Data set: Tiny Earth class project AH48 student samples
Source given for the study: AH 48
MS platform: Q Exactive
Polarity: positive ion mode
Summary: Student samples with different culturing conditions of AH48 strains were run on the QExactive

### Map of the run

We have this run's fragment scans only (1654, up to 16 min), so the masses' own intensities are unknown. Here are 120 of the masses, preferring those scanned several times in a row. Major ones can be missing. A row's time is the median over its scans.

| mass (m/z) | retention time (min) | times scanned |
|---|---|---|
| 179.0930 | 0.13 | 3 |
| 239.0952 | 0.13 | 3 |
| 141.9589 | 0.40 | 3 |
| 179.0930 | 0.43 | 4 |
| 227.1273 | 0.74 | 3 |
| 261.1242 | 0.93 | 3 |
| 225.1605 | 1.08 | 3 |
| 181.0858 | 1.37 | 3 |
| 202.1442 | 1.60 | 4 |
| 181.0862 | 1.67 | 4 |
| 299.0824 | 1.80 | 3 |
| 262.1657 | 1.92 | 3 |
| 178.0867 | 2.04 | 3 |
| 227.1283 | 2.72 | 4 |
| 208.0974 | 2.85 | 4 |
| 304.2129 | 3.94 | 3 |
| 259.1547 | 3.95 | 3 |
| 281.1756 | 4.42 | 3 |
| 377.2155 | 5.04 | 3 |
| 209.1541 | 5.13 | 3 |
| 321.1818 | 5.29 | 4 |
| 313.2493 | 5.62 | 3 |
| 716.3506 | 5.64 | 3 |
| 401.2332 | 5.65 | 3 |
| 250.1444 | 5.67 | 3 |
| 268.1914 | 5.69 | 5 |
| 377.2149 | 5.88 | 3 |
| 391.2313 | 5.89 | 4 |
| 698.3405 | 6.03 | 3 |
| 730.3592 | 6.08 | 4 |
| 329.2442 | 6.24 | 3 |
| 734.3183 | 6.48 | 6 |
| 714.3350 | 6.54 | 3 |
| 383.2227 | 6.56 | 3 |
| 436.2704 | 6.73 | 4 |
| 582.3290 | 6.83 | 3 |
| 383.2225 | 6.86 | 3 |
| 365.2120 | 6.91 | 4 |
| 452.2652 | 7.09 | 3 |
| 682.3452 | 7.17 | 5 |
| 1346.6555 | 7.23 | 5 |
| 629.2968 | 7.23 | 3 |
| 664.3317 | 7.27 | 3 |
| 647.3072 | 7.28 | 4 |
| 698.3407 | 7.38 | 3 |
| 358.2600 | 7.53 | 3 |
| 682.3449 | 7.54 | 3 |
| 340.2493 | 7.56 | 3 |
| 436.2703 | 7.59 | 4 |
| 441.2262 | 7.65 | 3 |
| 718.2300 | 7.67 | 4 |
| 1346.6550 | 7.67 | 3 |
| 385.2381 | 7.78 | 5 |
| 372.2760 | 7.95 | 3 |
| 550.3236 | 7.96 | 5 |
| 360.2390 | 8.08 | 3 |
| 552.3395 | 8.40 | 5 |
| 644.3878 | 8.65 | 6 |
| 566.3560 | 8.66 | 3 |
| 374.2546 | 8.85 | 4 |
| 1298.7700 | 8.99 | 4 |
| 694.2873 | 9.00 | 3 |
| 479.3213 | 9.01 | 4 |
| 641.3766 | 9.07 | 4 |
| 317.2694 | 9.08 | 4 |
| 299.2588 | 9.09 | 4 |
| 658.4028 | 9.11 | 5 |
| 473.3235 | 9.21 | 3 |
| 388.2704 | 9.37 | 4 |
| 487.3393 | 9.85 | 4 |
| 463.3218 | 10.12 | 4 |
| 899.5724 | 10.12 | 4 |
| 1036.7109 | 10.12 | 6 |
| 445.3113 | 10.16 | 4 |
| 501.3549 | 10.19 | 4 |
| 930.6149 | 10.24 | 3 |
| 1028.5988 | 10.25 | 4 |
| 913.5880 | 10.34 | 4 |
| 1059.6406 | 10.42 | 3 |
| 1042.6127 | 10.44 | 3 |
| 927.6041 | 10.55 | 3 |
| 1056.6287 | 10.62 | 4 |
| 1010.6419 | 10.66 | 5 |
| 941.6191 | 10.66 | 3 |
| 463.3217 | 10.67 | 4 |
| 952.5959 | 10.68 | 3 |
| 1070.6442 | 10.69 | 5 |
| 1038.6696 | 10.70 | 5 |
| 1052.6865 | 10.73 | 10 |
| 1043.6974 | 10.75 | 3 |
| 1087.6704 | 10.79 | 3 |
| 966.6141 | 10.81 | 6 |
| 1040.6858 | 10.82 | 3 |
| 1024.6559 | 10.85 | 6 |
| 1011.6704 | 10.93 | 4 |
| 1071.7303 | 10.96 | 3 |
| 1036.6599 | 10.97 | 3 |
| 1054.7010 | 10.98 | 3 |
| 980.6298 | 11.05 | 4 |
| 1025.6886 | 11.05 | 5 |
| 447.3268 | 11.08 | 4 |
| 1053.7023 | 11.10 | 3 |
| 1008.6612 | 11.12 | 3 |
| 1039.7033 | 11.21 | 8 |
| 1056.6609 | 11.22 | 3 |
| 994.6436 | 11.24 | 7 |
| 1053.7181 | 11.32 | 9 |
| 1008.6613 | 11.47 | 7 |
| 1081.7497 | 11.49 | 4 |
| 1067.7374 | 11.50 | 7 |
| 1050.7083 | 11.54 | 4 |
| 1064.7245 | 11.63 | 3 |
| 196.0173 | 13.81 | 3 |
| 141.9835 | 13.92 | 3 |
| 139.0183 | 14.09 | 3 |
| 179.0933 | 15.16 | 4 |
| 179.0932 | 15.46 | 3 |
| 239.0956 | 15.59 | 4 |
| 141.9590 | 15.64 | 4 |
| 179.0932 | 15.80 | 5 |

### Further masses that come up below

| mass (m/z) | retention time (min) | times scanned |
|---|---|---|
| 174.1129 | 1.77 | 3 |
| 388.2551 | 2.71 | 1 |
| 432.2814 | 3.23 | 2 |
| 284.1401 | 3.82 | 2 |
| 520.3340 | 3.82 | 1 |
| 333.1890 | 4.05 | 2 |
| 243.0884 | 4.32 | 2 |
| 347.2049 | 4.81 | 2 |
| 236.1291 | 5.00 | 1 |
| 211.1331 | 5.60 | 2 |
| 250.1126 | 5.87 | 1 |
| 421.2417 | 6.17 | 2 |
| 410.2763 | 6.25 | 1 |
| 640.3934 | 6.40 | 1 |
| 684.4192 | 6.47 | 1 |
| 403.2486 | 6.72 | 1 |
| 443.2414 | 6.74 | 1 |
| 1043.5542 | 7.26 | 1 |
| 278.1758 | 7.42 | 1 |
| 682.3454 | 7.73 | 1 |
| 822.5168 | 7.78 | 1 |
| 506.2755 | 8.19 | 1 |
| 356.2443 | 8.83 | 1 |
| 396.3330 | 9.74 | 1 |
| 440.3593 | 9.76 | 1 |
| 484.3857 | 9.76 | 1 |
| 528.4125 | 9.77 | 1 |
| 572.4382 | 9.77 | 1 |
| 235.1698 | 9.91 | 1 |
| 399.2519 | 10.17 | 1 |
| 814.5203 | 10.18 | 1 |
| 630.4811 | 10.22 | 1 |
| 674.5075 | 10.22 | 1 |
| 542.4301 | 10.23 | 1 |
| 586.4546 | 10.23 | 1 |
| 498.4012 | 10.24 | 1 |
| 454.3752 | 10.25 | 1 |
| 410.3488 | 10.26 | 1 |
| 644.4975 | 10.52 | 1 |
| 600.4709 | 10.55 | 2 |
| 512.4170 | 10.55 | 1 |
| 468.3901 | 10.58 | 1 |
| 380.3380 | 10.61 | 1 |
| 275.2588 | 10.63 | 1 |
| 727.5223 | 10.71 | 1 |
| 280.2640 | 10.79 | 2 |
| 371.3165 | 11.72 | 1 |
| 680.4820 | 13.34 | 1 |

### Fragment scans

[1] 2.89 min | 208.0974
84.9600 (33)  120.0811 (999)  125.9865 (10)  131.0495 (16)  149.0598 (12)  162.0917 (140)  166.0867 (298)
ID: C11H13NO3, seen as [M+H]+. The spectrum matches N-acetylphenylalanine, CC(=O)NC(Cc1ccccc1)C(=O)O (MSI level 2). Compound class: Organic acids and derivatives > Carboxylic acids and derivatives.
Assigned peaks: m/z 120.0811 C8H10N+ phenylalanine immonium | m/z 131.0495 C9H7O+ loss of C2H7NO2 | m/z 149.0598 C9H9O2+ (piece *C(Cc1ccccc1)C(=O)O) | m/z 162.0917 C10H12NO+ loss of CH2O2 | m/z 166.0867 C9H12NO2+ loss of C2H2O

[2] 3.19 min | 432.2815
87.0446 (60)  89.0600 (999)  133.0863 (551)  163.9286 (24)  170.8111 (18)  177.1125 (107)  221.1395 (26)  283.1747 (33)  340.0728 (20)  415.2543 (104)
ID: [M+NH4]+ of C18H38O10, probably Nonaethylene glycol, OCCOCCOCCOCCOCCOCCOCCOCCOCCO. Likely class: Organooxygen compounds.
Ranked candidates for C18H38O10 [M+NH4]+: Nonaethylene glycol, OCCOCCOCCOCCOCCOCCOCCOCCOCCO (88%) | other (12%)
Assigned peaks: m/z 87.0446 C4H7O2+ | m/z 89.0600 C4H9O2+ (piece *CCOCCO) | m/z 133.0863 C6H13O3+ (piece *CCOCCOCCO) | m/z 177.1125 C8H17O4+ (piece *CCOCCOCCOCCO) | m/z 415.2543 C18H39O10+ loss of NH3

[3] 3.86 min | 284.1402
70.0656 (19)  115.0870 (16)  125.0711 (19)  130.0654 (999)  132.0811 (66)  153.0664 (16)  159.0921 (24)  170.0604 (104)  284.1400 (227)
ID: Putatively cyclo(L-Trp-L-Pro) (C16H17N3O2, [M+H]+): O=C1NC(Cc2c[nH]c3ccccc23)C(=O)N2CCCC12. Compound class: Carboxylic acids and derivatives.
Assigned peaks: m/z 70.0656 C4H8N+ pyrrolinium (proline/pyrrolidine immonium) | m/z 115.0870 C5H11N2O+ | m/z 125.0711 C6H9N2O+ | m/z 130.0654 C9H8N+ indolylmethyl (quinolinium) | m/z 132.0811 C9H10N+ (piece *Cc1c[nH]c2ccccc12) | m/z 153.0664 C7H9N2O2+ (piece *C1NC(=O)C2CCCN2C1=O) | m/z 159.0921 C10H11N2+ tryptophan immonium | m/z 170.0604 C11H8NO+ | m/z 284.1400 C16H18N3O2+ precursor

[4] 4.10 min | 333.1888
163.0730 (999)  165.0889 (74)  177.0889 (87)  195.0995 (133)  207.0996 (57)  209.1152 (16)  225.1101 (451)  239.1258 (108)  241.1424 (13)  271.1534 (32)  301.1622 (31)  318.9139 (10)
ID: Tentatively COCN(COC)c1nc(NCO)nc(N(COC)COC)n1 or a related isomer (C12H24N6O5, [M+H]+).
Ranked candidates for C12H24N6O5 [M+H]+: COCN(COC)c1nc(NCO)nc(N(COC)COC)n1 (38%) | COCNc1nc(N(CO)COC)nc(N(COC)COC)n1 (30%) | other (32%)
Assigned peaks: m/z 163.0730 C6H7N6+ | m/z 165.0889 C6H9N6+ | m/z 177.0889 C7H9N6+ | m/z 239.1258 C9H15N6O2+

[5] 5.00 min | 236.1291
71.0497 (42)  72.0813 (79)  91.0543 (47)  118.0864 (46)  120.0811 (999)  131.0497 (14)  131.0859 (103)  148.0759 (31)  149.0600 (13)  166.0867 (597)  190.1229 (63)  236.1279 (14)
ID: Phe-C4:0, C13H17NO3, [M+H]+, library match (level 2). SMILES CCCC(=O)NC(Cc1ccccc1)C(=O)O.
Assigned peaks: m/z 71.0497 C4H7O+ (piece *C(=O)CCC) | m/z 120.0811 C8H10N+ phenylalanine immonium | m/z 131.0497 C9H7O+ | m/z 149.0600 C9H9O2+ (piece *C(Cc1ccccc1)C(=O)O) | m/z 166.0867 C9H12NO2+ (piece *NC(Cc1ccccc1)C(=O)O) | m/z 190.1229 C12H16NO+ loss of CH2O2 | m/z 236.1279 C13H18NO3+ precursor

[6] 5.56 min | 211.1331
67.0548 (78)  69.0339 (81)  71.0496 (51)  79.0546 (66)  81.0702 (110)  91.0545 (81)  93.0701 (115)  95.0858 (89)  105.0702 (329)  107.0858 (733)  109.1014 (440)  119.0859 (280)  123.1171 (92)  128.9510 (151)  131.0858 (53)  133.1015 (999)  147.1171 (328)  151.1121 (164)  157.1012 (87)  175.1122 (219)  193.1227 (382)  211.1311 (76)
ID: Level 3: C12H18O3 | [M+H]+ | Jasmonic acid or isomer | CCC=CCC1C(=O)CCC1CC(=O)O. Compound class: Fatty Acyls.
Assigned peaks: m/z 67.0548 C5H7+ | m/z 71.0496 C4H7O+ | m/z 79.0546 C6H7+ | m/z 81.0702 C6H9+ | m/z 91.0545 C7H7+ | m/z 93.0701 C7H9+ | m/z 95.0858 C7H11+ | m/z 105.0702 C8H9+ | m/z 107.0858 C8H11+ | m/z 109.1014 C8H13+ | m/z 119.0859 C9H11+ loss of C3H8O3 | m/z 123.1171 C9H15+ loss of C3H4O3 | m/z 131.0858 C10H11+ | m/z 133.1015 C10H13+ loss of C2H6O3 | m/z 147.1171 C11H15+ loss of CH2O2 + H2O | m/z 151.1121 C10H15O+ loss of C2H4O2 | m/z 157.1012 C12H13+ loss of 3 H2O | m/z 175.1122 C12H15O+ loss of 2 H2O | m/z 193.1227 C12H17O2+ loss of H2O | m/z 211.1311 C12H19O3+ precursor

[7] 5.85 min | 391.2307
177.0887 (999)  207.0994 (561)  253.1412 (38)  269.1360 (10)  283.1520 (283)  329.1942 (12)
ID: Putatively Hexa(methoxymethyl)melamine (C15H30N6O6, [M+H]+): COCN(COC)c1nc(N(COC)COC)nc(N(COC)COC)n1. Belongs to Organonitrogen compounds.
Assigned peaks: m/z 177.0887 C7H9N6+ | m/z 207.0994 C8H11N6O+ | m/z 329.1942 C13H25N6O4+ loss of C2H6O2

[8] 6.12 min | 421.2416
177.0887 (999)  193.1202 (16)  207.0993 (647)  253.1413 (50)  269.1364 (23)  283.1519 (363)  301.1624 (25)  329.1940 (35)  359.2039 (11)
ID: [M+H]+ of C16H32N6O7, probably COCOCN(COC)c1nc(N(COC)COC)nc(N(COC)COC)n1. Likely class: Organonitrogen compounds.
Ranked candidates for C16H32N6O7 [M+H]+: COCOCN(COC)c1nc(N(COC)COC)nc(N(COC)COC)n1 (76%) | other (24%)
Assigned peaks: m/z 177.0887 C7H9N6+ | m/z 207.0993 C8H11N6O+ | m/z 283.1519 C10H23N2O7+

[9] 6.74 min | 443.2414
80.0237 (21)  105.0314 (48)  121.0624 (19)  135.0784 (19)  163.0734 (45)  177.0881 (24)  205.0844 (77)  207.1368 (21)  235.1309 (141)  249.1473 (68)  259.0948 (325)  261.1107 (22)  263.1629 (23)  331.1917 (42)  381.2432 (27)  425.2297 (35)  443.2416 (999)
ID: Tentatively the lipid FA 24:6;O4 (C24H36O6, [M+Na]+).
Assigned peaks: m/z 105.0314 C5H6NaO+ | m/z 121.0624 C6H10NaO+ | m/z 135.0784 C7H12NaO+ | m/z 163.0734 C8H12NaO2+ | m/z 177.0881 C9H14NaO2+ | m/z 205.0844 C10H14NaO3+ | m/z 207.1368 C11H20NaO2+ | m/z 235.1309 C12H20NaO3+ | m/z 249.1473 C13H22NaO3+ | m/z 259.0948 C13H16NaO4+ | m/z 261.1107 C13H18NaO4+ | m/z 263.1629 C14H24NaO3+ | m/z 331.1917 C20H27O4+ | m/z 425.2297 C24H34NaO5+ loss of H2O | m/z 443.2416 C24H36NaO6+ precursor

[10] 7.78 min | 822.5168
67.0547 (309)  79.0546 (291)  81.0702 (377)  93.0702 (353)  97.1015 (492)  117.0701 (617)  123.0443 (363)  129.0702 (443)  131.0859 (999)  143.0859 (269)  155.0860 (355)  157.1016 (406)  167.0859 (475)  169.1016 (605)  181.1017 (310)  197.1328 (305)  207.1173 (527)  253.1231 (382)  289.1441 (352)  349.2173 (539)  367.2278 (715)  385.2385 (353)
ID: Tentatively Macrolactin A, CC1CCCC=CC=CC(O)CC(O)CC=CC=CC(O)CC=CC=CC(=O)O1 or a related isomer (C24H34O5, [2M+NH4]+). Another ion of the same compound would help confirm this.
Assigned peaks: m/z 67.0547 C5H7+ | m/z 79.0546 C6H7+ | m/z 81.0702 C6H9+ | m/z 93.0702 C7H9+ | m/z 97.1015 C7H13+ | m/z 117.0701 C9H9+ | m/z 123.0443 C7H7O2+ | m/z 129.0702 C10H9+ | m/z 131.0859 C10H11+ | m/z 143.0859 C11H11+ | m/z 155.0860 C12H11+ | m/z 157.1016 C12H13+ | m/z 167.0859 C13H11+ | m/z 169.1016 C13H13+ | m/z 181.1017 C14H13+ | m/z 197.1328 C15H17+ | m/z 207.1173 C16H15+ | m/z 253.1231 C17H17O2+ | m/z 289.1441 C17H21O4+ | m/z 349.2173 C24H29O2+ | m/z 367.2278 C24H31O3+ | m/z 385.2385 C24H33O4+

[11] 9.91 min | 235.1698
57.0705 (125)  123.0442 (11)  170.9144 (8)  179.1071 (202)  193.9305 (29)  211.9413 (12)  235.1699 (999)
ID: [M+H]+ of C15H22O2, probably 3,5-Ditert-butyl-4-hydroxybenzaldehyde, CC(C)(C)c1cc(C=O)cc(C(C)(C)C)c1O.
Ranked candidates for C15H22O2 [M+H]+: 3,5-Ditert-butyl-4-hydroxybenzaldehyde, CC(C)(C)c1cc(C=O)cc(C(C)(C)C)c1O (88%) | 3,5-Di-tert-butylsalicylaldehyde, CC(C)(C)c1cc(C=O)c(O)c(C(C)(C)C)c1 (6%) | other (6%)
Assigned peaks: m/z 57.0705 C4H9+ (piece *C(C)(C)C) | m/z 123.0442 C7H7O2+ | m/z 179.1071 C11H15O2+ (piece *c1cc(C=O)cc(C(C)(C)C)c1O) | m/z 235.1699 C15H23O2+ precursor

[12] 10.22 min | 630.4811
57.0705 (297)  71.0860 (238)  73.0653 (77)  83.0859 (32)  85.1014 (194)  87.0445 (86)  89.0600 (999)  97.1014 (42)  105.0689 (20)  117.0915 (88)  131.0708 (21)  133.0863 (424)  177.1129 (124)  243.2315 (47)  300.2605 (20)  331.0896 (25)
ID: Tentatively CCCCCCCCCCCOCCOCCOCCOCCOCCOCCOCCOCCOCCOCCO or a related isomer (C31H64O11, [M+NH4]+). Likely class: Organooxygen compounds.
Assigned peaks: m/z 57.0705 C4H9+ | m/z 71.0860 C5H11+ | m/z 73.0653 C4H9O+ | m/z 85.1014 C6H13+ | m/z 87.0445 C4H7O2+ | m/z 89.0600 C4H9O2+ | m/z 97.1014 C7H13+ | m/z 117.0915 C6H13O2+ | m/z 133.0863 C6H13O3+ | m/z 177.1129 C8H17O4+ | m/z 243.2315 C15H31O2+

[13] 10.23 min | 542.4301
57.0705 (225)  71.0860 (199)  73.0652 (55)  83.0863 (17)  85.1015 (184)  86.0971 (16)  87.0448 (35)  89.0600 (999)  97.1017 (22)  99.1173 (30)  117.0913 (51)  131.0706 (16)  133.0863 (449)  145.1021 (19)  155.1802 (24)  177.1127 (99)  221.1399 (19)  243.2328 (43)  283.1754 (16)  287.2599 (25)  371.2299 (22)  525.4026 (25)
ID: Tentatively CCCCCCCCCCCOCCOCCOCCOCCOCCOCCOCCOCCO or a related isomer (C27H56O9, [M+NH4]+). Likely class: Organooxygen compounds.
Assigned peaks: m/z 57.0705 C4H9+ | m/z 71.0860 C5H11+ | m/z 73.0652 C4H9O+ | m/z 85.1015 C6H13+ | m/z 89.0600 C4H9O2+ | m/z 117.0913 C6H13O2+ | m/z 133.0863 C6H13O3+ | m/z 177.1127 C8H17O4+ | m/z 243.2328 C15H31O2+

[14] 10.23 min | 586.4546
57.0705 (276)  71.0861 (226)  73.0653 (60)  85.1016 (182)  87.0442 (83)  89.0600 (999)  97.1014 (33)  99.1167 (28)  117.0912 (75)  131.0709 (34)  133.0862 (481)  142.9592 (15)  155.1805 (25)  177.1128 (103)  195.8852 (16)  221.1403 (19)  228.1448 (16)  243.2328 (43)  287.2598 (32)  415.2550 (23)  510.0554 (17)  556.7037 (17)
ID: Tentatively CCCCCCCCCCCOCCOCCOCCOCCOCCOCCOCCOCCOCCO or a related isomer (C29H60O10, [M+NH4]+). Likely class: Organooxygen compounds.
Assigned peaks: m/z 57.0705 C4H9+ | m/z 71.0861 C5H11+ | m/z 73.0653 C4H9O+ | m/z 85.1016 C6H13+ | m/z 87.0442 C4H7O2+ | m/z 89.0600 C4H9O2+ | m/z 117.0912 C6H13O2+ | m/z 133.0862 C6H13O3+ | m/z 177.1128 C8H17O4+ | m/z 243.2328 C15H31O2+

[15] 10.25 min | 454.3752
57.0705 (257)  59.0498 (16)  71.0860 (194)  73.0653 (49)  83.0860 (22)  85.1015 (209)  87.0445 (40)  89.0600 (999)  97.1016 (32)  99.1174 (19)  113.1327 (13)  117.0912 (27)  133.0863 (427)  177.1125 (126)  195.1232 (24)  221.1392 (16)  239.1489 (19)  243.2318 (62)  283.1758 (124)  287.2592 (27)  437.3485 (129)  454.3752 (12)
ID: Tentatively CCCCCCCCCCCOCCOCCOCCOCCOCCOCCO or a related isomer (C23H48O7, [M+NH4]+). Likely class: Organooxygen compounds.
Assigned peaks: m/z 57.0705 C4H9+ | m/z 71.0860 C5H11+ | m/z 73.0653 C4H9O+ | m/z 85.1015 C6H13+ | m/z 89.0600 C4H9O2+ | m/z 133.0863 C6H13O3+ | m/z 177.1125 C8H17O4+ | m/z 243.2318 C15H31O2+ | m/z 283.1758 C12H27O7+ | m/z 437.3485 C23H49O7+ loss of NH3 | m/z 454.3752 C23H52NO7+ precursor

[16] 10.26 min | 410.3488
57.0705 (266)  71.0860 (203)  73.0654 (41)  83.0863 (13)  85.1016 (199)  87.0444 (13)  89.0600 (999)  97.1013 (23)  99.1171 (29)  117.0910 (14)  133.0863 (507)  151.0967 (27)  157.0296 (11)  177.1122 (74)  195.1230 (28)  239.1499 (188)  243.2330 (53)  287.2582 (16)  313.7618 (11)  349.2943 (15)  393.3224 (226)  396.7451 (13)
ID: Tentatively 2-[2-[2-[2-(2-undecoxyethoxy)ethoxy]ethoxy]ethoxy]ethanol, CCCCCCCCCCCOCCOCCOCCOCCOCCO or a related isomer (C21H44O6, [M+NH4]+). Likely class: Organooxygen compounds.
Assigned peaks: m/z 57.0705 C4H9+ | m/z 71.0860 C5H11+ | m/z 73.0654 C4H9O+ | m/z 85.1016 C6H13+ | m/z 239.1499 C10H23O6+ | m/z 393.3224 C21H45O6+ loss of NH3

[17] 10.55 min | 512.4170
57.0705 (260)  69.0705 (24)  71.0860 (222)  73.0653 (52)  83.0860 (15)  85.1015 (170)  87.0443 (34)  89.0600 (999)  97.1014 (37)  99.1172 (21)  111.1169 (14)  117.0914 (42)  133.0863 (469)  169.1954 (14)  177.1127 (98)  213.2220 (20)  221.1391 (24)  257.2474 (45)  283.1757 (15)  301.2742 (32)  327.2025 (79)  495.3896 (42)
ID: Tentatively Dodecylheptaglycol, CCCCCCCCCCCCOCCOCCOCCOCCOCCOCCOCCO or a related isomer (C26H54O8, [M+NH4]+). Likely class: Organooxygen compounds.
Assigned peaks: m/z 57.0705 C4H9+ | m/z 71.0860 C5H11+ | m/z 73.0653 C4H9O+ | m/z 85.1015 C6H13+ | m/z 89.0600 C4H9O2+ | m/z 117.0914 C6H13O2+ | m/z 133.0863 C6H13O3+ | m/z 177.1127 C8H17O4+ | m/z 257.2474 C16H33O2+ | m/z 327.2025 C14H31O8+ | m/z 495.3896 C26H55O8+ loss of NH3

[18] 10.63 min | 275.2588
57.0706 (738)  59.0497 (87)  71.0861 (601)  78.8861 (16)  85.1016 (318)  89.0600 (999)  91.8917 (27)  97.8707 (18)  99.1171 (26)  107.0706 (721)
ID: Likely 2-(2-dodecoxyethoxy)ethanol, CCCCCCCCCCCCOCCOCCO or a close isomer (C16H34O3, [M+H]+). Likely class: Organooxygen compounds.
Assigned peaks: m/z 57.0706 C4H9+ | m/z 59.0497 C3H7O+ | m/z 71.0861 C5H11+ | m/z 85.1016 C6H13+ | m/z 107.0706 C4H11O3+

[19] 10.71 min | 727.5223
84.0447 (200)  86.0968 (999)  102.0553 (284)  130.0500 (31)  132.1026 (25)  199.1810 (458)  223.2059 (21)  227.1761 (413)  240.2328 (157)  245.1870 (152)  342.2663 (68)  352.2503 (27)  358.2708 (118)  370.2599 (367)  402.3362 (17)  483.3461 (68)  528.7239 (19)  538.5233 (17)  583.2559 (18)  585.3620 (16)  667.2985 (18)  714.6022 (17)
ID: Tentatively Gageopeptide D, CCC(C)CC(C)CCCCCC(O)CC(=O)NC(CC(C)C)C(=O)NC(CCC(=O)O)C(=O)NC(CC(C)C)C(=O)NC(CC(C)C)C(=O)O or a related isomer (C38H70N4O9, [M+H]+). Likely class: Carboxylic acids and derivatives.
Assigned peaks: m/z 84.0447 C4H6NO+ | m/z 86.0968 C5H12N+ | m/z 102.0553 C4H8NO2+ | m/z 199.1810 C11H23N2O+ | m/z 227.1761 C12H23N2O2+ | m/z 240.2328 C15H30NO+ | m/z 245.1870 C12H25N2O3+ | m/z 342.2663 C19H36NO4+ | m/z 358.2708 C18H36N3O4+ | m/z 370.2599 C20H36NO5+ | m/z 483.3461 C26H47N2O6+

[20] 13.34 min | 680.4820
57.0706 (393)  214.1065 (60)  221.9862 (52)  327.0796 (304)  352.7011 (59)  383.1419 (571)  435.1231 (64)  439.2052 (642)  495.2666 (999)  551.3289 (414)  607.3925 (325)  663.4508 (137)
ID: [M+NH4]+ of C42H63O4P, probably Tris(2,4-di-tert-butylphenyl)phosphate, CC(C)(C)c1ccc(OP(=O)(Oc2ccc(C(C)(C)C)cc2C(C)(C)C)Oc2ccc(C(C)(C)C)cc2C(C)(C)C)c(C(C)(C)C)c1. Likely class: Organic phosphoric acids and derivatives.
Ranked candidates for C42H63O4P [M+NH4]+: Tris(2,4-di-tert-butylphenyl)phosphate, CC(C)(C)c1ccc(OP(=O)(Oc2ccc(C(C)(C)C)cc2C(C)(C)C)Oc2ccc(C(C)(C)C)cc2C(C)(C)C)c(C(C)(C)C)c1 (83%) | other (17%)
Assigned peaks: m/z 57.0706 C4H9+ (piece *C(C)(C)C) | m/z 327.0796 C18H16O4P+ | m/z 383.1419 C22H24O4P+ | m/z 439.2052 C26H32O4P+ | m/z 495.2666 C30H40O4P+ | m/z 551.3289 C34H48O4P+ | m/z 607.3925 C38H56O4P+ loss of C4H11N

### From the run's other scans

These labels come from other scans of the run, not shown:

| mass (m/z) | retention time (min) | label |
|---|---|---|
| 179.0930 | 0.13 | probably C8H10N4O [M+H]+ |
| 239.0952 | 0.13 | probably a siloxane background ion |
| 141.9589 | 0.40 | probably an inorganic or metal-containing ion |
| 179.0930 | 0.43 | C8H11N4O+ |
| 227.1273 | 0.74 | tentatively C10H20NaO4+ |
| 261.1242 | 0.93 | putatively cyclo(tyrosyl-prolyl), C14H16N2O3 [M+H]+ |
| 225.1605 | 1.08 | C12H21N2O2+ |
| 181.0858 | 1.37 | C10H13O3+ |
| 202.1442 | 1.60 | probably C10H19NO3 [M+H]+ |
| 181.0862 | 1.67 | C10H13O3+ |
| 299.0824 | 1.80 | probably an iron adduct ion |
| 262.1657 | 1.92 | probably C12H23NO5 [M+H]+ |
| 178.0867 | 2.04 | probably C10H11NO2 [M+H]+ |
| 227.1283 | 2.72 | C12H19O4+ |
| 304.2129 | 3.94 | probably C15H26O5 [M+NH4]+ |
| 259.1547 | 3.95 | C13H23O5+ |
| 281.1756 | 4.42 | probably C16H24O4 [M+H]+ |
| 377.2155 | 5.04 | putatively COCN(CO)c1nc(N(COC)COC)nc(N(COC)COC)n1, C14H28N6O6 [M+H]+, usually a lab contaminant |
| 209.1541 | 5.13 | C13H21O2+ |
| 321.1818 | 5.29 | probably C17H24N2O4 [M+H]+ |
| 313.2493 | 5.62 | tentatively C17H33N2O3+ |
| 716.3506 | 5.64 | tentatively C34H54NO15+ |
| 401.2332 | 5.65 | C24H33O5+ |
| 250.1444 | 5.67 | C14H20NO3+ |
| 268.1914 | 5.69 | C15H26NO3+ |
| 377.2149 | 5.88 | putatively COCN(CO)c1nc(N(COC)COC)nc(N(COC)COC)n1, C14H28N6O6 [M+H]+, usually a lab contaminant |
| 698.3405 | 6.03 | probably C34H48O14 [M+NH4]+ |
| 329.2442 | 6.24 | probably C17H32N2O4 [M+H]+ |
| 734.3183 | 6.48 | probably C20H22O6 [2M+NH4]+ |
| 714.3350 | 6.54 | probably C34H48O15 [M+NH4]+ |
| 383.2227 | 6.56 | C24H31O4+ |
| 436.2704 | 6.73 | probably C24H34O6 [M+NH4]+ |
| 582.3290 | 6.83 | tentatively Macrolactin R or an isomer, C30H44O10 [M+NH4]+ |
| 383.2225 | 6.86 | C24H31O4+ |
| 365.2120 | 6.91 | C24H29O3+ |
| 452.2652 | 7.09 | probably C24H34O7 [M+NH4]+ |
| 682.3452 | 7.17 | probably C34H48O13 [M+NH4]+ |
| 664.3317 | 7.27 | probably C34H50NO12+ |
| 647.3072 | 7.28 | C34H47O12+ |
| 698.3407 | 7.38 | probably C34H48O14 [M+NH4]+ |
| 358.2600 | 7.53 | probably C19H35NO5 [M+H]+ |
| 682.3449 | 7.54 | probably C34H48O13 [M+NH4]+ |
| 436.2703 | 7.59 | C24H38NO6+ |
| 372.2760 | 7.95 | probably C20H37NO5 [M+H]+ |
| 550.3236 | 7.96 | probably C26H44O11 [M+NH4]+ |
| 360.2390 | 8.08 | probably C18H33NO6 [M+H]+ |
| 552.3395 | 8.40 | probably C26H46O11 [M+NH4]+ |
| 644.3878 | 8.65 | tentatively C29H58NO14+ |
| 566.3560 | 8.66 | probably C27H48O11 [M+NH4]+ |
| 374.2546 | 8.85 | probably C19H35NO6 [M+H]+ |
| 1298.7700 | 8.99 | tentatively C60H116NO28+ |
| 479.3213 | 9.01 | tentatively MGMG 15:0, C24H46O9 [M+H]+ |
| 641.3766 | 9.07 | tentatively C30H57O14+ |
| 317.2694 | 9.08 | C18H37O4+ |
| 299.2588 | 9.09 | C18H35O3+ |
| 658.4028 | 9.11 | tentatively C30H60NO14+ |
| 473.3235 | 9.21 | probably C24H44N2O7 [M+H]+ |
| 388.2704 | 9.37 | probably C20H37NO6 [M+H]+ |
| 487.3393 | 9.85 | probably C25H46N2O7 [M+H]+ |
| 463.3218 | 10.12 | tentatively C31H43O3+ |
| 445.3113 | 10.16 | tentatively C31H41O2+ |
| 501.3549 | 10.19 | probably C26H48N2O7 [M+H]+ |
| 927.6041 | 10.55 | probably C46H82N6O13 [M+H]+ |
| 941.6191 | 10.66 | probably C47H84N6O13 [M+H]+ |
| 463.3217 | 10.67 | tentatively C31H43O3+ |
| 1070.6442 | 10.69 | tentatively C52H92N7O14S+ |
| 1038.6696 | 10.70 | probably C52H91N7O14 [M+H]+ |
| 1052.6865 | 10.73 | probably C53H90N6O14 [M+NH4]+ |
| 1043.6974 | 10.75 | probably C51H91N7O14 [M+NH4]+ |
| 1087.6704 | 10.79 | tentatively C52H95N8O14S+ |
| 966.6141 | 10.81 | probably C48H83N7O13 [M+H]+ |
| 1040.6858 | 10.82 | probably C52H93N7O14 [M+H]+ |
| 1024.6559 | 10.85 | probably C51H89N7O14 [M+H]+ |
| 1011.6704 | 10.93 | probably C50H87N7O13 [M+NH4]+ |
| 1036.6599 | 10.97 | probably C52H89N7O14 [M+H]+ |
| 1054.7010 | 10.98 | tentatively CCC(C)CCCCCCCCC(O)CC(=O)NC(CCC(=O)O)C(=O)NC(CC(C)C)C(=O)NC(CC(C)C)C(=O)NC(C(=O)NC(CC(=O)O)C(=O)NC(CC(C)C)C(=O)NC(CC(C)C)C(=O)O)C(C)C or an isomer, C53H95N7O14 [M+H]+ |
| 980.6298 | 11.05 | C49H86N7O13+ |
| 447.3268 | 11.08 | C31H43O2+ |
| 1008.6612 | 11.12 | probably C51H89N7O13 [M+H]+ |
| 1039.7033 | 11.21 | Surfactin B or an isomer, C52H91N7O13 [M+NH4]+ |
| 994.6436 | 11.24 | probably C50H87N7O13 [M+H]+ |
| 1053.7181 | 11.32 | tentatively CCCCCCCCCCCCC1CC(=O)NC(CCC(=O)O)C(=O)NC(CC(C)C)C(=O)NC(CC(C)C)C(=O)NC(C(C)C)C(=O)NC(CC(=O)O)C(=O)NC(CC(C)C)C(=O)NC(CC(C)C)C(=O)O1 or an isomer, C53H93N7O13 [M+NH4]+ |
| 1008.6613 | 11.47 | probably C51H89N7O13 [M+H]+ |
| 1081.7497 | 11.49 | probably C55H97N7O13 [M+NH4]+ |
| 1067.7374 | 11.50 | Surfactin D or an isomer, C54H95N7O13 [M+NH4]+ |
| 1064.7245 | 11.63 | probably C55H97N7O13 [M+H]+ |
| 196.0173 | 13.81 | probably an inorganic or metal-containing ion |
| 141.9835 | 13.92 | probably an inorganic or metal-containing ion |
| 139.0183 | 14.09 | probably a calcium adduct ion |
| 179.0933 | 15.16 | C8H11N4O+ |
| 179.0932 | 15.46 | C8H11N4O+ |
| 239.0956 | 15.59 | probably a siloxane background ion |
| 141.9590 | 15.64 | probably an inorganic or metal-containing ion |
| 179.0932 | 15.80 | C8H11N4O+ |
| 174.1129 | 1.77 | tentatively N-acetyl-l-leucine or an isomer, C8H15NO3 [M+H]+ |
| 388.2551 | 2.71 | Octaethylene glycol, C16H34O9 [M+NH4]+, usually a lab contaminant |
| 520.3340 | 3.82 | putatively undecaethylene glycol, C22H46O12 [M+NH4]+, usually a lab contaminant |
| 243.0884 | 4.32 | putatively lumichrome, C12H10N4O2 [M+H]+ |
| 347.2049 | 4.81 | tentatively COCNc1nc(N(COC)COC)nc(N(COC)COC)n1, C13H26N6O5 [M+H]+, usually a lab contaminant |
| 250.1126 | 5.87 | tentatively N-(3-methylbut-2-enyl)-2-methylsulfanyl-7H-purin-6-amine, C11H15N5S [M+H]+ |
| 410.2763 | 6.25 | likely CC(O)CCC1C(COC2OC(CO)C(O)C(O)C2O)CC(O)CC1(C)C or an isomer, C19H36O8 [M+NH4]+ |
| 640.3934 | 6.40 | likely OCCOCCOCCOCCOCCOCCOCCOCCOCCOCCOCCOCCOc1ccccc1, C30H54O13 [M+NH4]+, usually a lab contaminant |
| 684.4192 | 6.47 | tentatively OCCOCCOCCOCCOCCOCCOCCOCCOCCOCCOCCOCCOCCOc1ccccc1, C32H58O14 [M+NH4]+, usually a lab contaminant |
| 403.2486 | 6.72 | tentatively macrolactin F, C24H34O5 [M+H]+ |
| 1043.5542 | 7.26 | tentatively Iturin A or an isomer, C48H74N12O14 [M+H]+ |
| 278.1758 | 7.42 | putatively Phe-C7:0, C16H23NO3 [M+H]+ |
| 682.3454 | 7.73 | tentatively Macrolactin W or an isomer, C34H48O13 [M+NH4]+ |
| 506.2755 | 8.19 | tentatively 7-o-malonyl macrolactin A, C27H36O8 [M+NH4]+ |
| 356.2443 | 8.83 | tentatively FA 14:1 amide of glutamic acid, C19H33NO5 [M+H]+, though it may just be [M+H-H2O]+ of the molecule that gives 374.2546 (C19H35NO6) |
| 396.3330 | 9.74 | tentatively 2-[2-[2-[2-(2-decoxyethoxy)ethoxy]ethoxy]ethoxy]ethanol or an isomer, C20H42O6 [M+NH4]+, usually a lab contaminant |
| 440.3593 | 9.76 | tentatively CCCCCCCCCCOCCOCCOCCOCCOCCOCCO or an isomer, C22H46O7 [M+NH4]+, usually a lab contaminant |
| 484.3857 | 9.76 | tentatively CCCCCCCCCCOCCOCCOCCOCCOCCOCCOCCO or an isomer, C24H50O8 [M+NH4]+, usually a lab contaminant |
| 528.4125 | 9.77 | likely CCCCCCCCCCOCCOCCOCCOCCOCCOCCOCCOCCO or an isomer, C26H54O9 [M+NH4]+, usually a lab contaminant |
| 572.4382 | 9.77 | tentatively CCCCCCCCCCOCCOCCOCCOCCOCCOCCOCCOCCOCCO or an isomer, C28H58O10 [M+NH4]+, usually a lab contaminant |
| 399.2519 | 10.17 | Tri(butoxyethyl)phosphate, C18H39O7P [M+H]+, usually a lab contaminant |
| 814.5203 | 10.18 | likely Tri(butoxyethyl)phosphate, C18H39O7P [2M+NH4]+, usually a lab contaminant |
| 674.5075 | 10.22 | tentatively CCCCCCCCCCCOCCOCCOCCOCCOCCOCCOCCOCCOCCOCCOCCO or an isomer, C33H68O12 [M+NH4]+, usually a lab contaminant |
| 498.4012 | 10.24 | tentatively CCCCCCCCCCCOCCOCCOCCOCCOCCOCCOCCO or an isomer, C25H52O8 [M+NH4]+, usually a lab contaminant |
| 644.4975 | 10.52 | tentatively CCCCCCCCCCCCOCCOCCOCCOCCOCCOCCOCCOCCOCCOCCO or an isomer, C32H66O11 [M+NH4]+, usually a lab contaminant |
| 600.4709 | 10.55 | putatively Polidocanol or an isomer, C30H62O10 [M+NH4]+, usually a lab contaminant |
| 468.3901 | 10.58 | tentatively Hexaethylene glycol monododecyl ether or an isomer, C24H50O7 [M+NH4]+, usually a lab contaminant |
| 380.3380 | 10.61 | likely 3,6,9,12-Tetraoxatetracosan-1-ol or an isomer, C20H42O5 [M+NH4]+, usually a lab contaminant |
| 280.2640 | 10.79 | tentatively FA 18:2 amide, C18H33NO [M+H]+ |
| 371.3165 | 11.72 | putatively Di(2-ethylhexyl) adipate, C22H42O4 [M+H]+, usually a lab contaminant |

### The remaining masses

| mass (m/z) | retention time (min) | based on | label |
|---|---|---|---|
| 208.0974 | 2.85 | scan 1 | putatively N-acetylphenylalanine, C11H13NO3 [M+H]+ |
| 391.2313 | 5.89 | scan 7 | putatively Hexa(methoxymethyl)melamine, C15H30N6O6 [M+H]+, usually a lab contaminant |
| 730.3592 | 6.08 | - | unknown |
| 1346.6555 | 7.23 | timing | probably [2M+NH4]+ of the molecule that gives 682.3452 (C34H48O13) |
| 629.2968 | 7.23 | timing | probably [M+H-2H2O]+ of the molecule that gives 682.3452 (C34H48O13) |
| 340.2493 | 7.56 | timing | probably [M+H-H2O]+ of the molecule that gives 358.2600 (C19H35NO5) |
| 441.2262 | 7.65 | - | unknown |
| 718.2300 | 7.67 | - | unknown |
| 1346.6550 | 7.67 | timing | probably [2M+NH4]+ of the molecule that gives 682.3454 (tentatively Macrolactin W or an isomer) |
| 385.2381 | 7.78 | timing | probably [M+H-H2O]+ of the molecule that gives 822.5168 (tentatively Macrolactin A or an isomer) |
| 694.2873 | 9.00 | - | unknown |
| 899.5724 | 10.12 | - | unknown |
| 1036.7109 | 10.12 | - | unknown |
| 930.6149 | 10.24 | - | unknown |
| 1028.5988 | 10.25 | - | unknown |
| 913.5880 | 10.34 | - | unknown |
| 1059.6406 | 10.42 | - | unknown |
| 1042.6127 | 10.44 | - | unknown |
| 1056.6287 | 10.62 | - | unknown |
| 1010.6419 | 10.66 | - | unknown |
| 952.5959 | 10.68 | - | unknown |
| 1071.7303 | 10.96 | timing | probably [M+NH4]+ of the molecule that gives 1054.7010 (C53H95N7O14) |
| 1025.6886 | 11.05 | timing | probably [M+NH4]+ of the molecule that gives 1008.6612 (C51H89N7O13) |
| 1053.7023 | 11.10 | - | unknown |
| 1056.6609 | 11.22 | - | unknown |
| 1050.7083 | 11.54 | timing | probably [M+H]+ of the molecule that gives 1067.7374 (Surfactin D or an isomer) |
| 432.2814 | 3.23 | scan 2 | likely Nonaethylene glycol, C18H38O10 [M+NH4]+, usually a lab contaminant |
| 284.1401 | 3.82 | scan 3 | putatively cyclo(L-Trp-L-Pro), C16H17N3O2 [M+H]+ |
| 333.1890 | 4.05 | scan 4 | tentatively COCN(COC)c1nc(NCO)nc(N(COC)COC)n1 or an isomer, C12H24N6O5 [M+H]+, usually a lab contaminant |
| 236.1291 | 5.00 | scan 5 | putatively Phe-C4:0, C13H17NO3 [M+H]+ |
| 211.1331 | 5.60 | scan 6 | tentatively Jasmonic acid or an isomer, C12H18O3 [M+H]+ |
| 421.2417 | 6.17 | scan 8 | likely COCOCN(COC)c1nc(N(COC)COC)nc(N(COC)COC)n1, C16H32N6O7 [M+H]+, usually a lab contaminant |
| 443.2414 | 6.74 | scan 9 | tentatively FA 24:6;O4, C24H36O6 [M+Na]+ |
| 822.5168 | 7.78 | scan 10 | tentatively Macrolactin A or an isomer, C24H34O5 [2M+NH4]+ |
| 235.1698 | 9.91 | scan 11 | likely 3,5-Ditert-butyl-4-hydroxybenzaldehyde, C15H22O2 [M+H]+, usually a lab contaminant |
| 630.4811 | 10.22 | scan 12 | tentatively CCCCCCCCCCCOCCOCCOCCOCCOCCOCCOCCOCCOCCOCCO or an isomer, C31H64O11 [M+NH4]+, usually a lab contaminant |
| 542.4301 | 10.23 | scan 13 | tentatively CCCCCCCCCCCOCCOCCOCCOCCOCCOCCOCCOCCO or an isomer, C27H56O9 [M+NH4]+, usually a lab contaminant |
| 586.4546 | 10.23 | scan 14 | tentatively CCCCCCCCCCCOCCOCCOCCOCCOCCOCCOCCOCCOCCO or an isomer, C29H60O10 [M+NH4]+, usually a lab contaminant |
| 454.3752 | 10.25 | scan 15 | tentatively CCCCCCCCCCCOCCOCCOCCOCCOCCOCCO or an isomer, C23H48O7 [M+NH4]+, usually a lab contaminant |
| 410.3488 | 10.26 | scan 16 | tentatively 2-[2-[2-[2-(2-undecoxyethoxy)ethoxy]ethoxy]ethoxy]ethanol or an isomer, C21H44O6 [M+NH4]+, usually a lab contaminant |
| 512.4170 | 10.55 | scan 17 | tentatively Dodecylheptaglycol or an isomer, C26H54O8 [M+NH4]+, usually a lab contaminant |
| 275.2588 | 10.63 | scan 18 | likely 2-(2-dodecoxyethoxy)ethanol or an isomer, C16H34O3 [M+H]+, usually a lab contaminant |
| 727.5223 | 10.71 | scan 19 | tentatively Gageopeptide D or an isomer, C38H70N4O9 [M+H]+ |
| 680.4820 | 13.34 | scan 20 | likely Tris(2,4-di-tert-butylphenyl)phosphate, C42H63O4P [M+NH4]+, usually a lab contaminant |

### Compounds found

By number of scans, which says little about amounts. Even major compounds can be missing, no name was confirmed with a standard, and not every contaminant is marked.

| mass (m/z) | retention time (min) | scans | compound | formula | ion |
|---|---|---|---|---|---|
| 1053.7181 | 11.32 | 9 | tentatively CCCCCCCCCCCCC1CC(=O)NC(CCC(=O)O)C(=O)NC(CC(C)C)C(=O)NC(CC(C)C)C(=O)NC(C(C)C)C(=O)NC(CC(=O)O)C(=O)NC(CC(C)C)C(=O)NC(CC(C)C)C(=O)O1 or an isomer | C53H93N7O13 | [M+NH4]+ |
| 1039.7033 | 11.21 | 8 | Surfactin B or an isomer | C52H91N7O13 | [M+NH4]+ |
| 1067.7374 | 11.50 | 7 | Surfactin D or an isomer | C54H95N7O13 | [M+NH4]+ |
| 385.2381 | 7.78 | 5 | tentatively Macrolactin A or an isomer | C24H34O5 | probably [M+H-H2O]+ |
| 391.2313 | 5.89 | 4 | putatively Hexa(methoxymethyl)melamine, usually a lab contaminant | C15H30N6O6 | [M+H]+ |
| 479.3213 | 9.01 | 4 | tentatively MGMG 15:0 | C24H46O9 | [M+H]+ |
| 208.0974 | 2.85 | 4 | putatively N-acetylphenylalanine | C11H13NO3 | [M+H]+ |
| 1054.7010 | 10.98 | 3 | tentatively CCC(C)CCCCCCCCC(O)CC(=O)NC(CCC(=O)O)C(=O)NC(CC(C)C)C(=O)NC(CC(C)C)C(=O)NC(C(=O)NC(CC(=O)O)C(=O)NC(CC(C)C)C(=O)NC(CC(C)C)C(=O)O)C(C)C or an isomer | C53H95N7O14 | [M+H]+ |
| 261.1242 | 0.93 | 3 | putatively cyclo(tyrosyl-prolyl) | C14H16N2O3 | [M+H]+ |
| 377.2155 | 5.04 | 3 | putatively COCN(CO)c1nc(N(COC)COC)nc(N(COC)COC)n1, usually a lab contaminant | C14H28N6O6 | [M+H]+ |
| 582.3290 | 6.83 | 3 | tentatively Macrolactin R or an isomer | C30H44O10 | [M+NH4]+ |
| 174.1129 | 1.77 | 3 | tentatively N-acetyl-l-leucine or an isomer | C8H15NO3 | [M+H]+ |
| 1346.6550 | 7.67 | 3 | tentatively Macrolactin W or an isomer | C34H48O13 | probably [2M+NH4]+ |
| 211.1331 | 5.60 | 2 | tentatively Jasmonic acid or an isomer | C12H18O3 | [M+H]+ |
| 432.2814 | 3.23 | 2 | likely Nonaethylene glycol, usually a lab contaminant | C18H38O10 | [M+NH4]+ |
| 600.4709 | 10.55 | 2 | putatively Polidocanol or an isomer, usually a lab contaminant | C30H62O10 | [M+NH4]+ |
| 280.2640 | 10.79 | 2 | tentatively FA 18:2 amide | C18H33NO | [M+H]+ |
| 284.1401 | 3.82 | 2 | putatively cyclo(L-Trp-L-Pro) | C16H17N3O2 | [M+H]+ |
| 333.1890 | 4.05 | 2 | tentatively COCN(COC)c1nc(NCO)nc(N(COC)COC)n1 or an isomer, usually a lab contaminant | C12H24N6O5 | [M+H]+ |
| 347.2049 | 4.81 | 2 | tentatively COCNc1nc(N(COC)COC)nc(N(COC)COC)n1, usually a lab contaminant | C13H26N6O5 | [M+H]+ |
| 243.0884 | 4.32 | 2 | putatively lumichrome | C12H10N4O2 | [M+H]+ |
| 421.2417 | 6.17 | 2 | likely COCOCN(COC)c1nc(N(COC)COC)nc(N(COC)COC)n1, usually a lab contaminant | C16H32N6O7 | [M+H]+ |
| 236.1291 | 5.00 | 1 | putatively Phe-C4:0 | C13H17NO3 | [M+H]+ |
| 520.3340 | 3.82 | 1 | putatively undecaethylene glycol, usually a lab contaminant | C22H46O12 | [M+NH4]+ |
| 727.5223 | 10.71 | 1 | tentatively Gageopeptide D or an isomer | C38H70N4O9 | [M+H]+ |
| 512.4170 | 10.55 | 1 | tentatively Dodecylheptaglycol or an isomer, usually a lab contaminant | C26H54O8 | [M+NH4]+ |
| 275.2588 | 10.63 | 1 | likely 2-(2-dodecoxyethoxy)ethanol or an isomer, usually a lab contaminant | C16H34O3 | [M+H]+ |
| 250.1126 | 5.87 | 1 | tentatively N-(3-methylbut-2-enyl)-2-methylsulfanyl-7H-purin-6-amine | C11H15N5S | [M+H]+ |
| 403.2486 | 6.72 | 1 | tentatively macrolactin F | C24H34O5 | [M+H]+ |
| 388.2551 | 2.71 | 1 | Octaethylene glycol, usually a lab contaminant | C16H34O9 | [M+NH4]+ |
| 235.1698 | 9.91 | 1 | likely 3,5-Ditert-butyl-4-hydroxybenzaldehyde, usually a lab contaminant | C15H22O2 | [M+H]+ |
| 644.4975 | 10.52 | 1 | tentatively CCCCCCCCCCCCOCCOCCOCCOCCOCCOCCOCCOCCOCCOCCO or an isomer, usually a lab contaminant | C32H66O11 | [M+NH4]+ |
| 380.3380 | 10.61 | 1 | likely 3,6,9,12-Tetraoxatetracosan-1-ol or an isomer, usually a lab contaminant | C20H42O5 | [M+NH4]+ |
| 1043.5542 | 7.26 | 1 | tentatively Iturin A or an isomer | C48H74N12O14 | [M+H]+ |
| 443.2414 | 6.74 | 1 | tentatively FA 24:6;O4 | C24H36O6 | [M+Na]+ |
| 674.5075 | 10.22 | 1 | tentatively CCCCCCCCCCCOCCOCCOCCOCCOCCOCCOCCOCCOCCOCCOCCO or an isomer, usually a lab contaminant | C33H68O12 | [M+NH4]+ |
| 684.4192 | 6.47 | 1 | tentatively OCCOCCOCCOCCOCCOCCOCCOCCOCCOCCOCCOCCOCCOc1ccccc1, usually a lab contaminant | C32H58O14 | [M+NH4]+ |
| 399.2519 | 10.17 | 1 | Tri(butoxyethyl)phosphate, usually a lab contaminant | C18H39O7P | [M+H]+ |
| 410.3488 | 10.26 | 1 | tentatively 2-[2-[2-[2-(2-undecoxyethoxy)ethoxy]ethoxy]ethoxy]ethanol or an isomer, usually a lab contaminant | C21H44O6 | [M+NH4]+ |
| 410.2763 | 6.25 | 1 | likely CC(O)CCC1C(COC2OC(CO)C(O)C(O)C2O)CC(O)CC1(C)C or an isomer | C19H36O8 | [M+NH4]+ |
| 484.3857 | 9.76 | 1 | tentatively CCCCCCCCCCOCCOCCOCCOCCOCCOCCOCCO or an isomer, usually a lab contaminant | C24H50O8 | [M+NH4]+ |
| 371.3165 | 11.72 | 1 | putatively Di(2-ethylhexyl) adipate, usually a lab contaminant | C22H42O4 | [M+H]+ |
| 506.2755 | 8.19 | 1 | tentatively 7-o-malonyl macrolactin A | C27H36O8 | [M+NH4]+ |
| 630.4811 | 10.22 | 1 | tentatively CCCCCCCCCCCOCCOCCOCCOCCOCCOCCOCCOCCOCCOCCO or an isomer, usually a lab contaminant | C31H64O11 | [M+NH4]+ |
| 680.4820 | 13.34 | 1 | likely Tris(2,4-di-tert-butylphenyl)phosphate, usually a lab contaminant | C42H63O4P | [M+NH4]+ |
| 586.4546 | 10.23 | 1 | tentatively CCCCCCCCCCCOCCOCCOCCOCCOCCOCCOCCOCCOCCO or an isomer, usually a lab contaminant | C29H60O10 | [M+NH4]+ |
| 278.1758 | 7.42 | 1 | putatively Phe-C7:0 | C16H23NO3 | [M+H]+ |
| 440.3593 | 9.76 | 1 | tentatively CCCCCCCCCCOCCOCCOCCOCCOCCOCCO or an isomer, usually a lab contaminant | C22H46O7 | [M+NH4]+ |
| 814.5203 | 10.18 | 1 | likely Tri(butoxyethyl)phosphate, usually a lab contaminant | C18H39O7P | [2M+NH4]+ |
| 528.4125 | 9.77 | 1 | likely CCCCCCCCCCOCCOCCOCCOCCOCCOCCOCCOCCO or an isomer, usually a lab contaminant | C26H54O9 | [M+NH4]+ |
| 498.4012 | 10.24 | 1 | tentatively CCCCCCCCCCCOCCOCCOCCOCCOCCOCCOCCO or an isomer, usually a lab contaminant | C25H52O8 | [M+NH4]+ |
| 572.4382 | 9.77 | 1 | tentatively CCCCCCCCCCOCCOCCOCCOCCOCCOCCOCCOCCOCCO or an isomer, usually a lab contaminant | C28H58O10 | [M+NH4]+ |
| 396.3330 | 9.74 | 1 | tentatively 2-[2-[2-[2-(2-decoxyethoxy)ethoxy]ethoxy]ethoxy]ethanol or an isomer, usually a lab contaminant | C20H42O6 | [M+NH4]+ |
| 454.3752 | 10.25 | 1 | tentatively CCCCCCCCCCCOCCOCCOCCOCCOCCOCCO or an isomer, usually a lab contaminant | C23H48O7 | [M+NH4]+ |
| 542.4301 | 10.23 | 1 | tentatively CCCCCCCCCCCOCCOCCOCCOCCOCCOCCOCCOCCO or an isomer, usually a lab contaminant | C27H56O9 | [M+NH4]+ |
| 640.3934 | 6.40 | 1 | likely OCCOCCOCCOCCOCCOCCOCCOCCOCCOCCOCCOCCOc1ccccc1, usually a lab contaminant | C30H54O13 | [M+NH4]+ |
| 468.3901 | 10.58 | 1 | tentatively Hexaethylene glycol monododecyl ether or an isomer, usually a lab contaminant | C24H50O7 | [M+NH4]+ |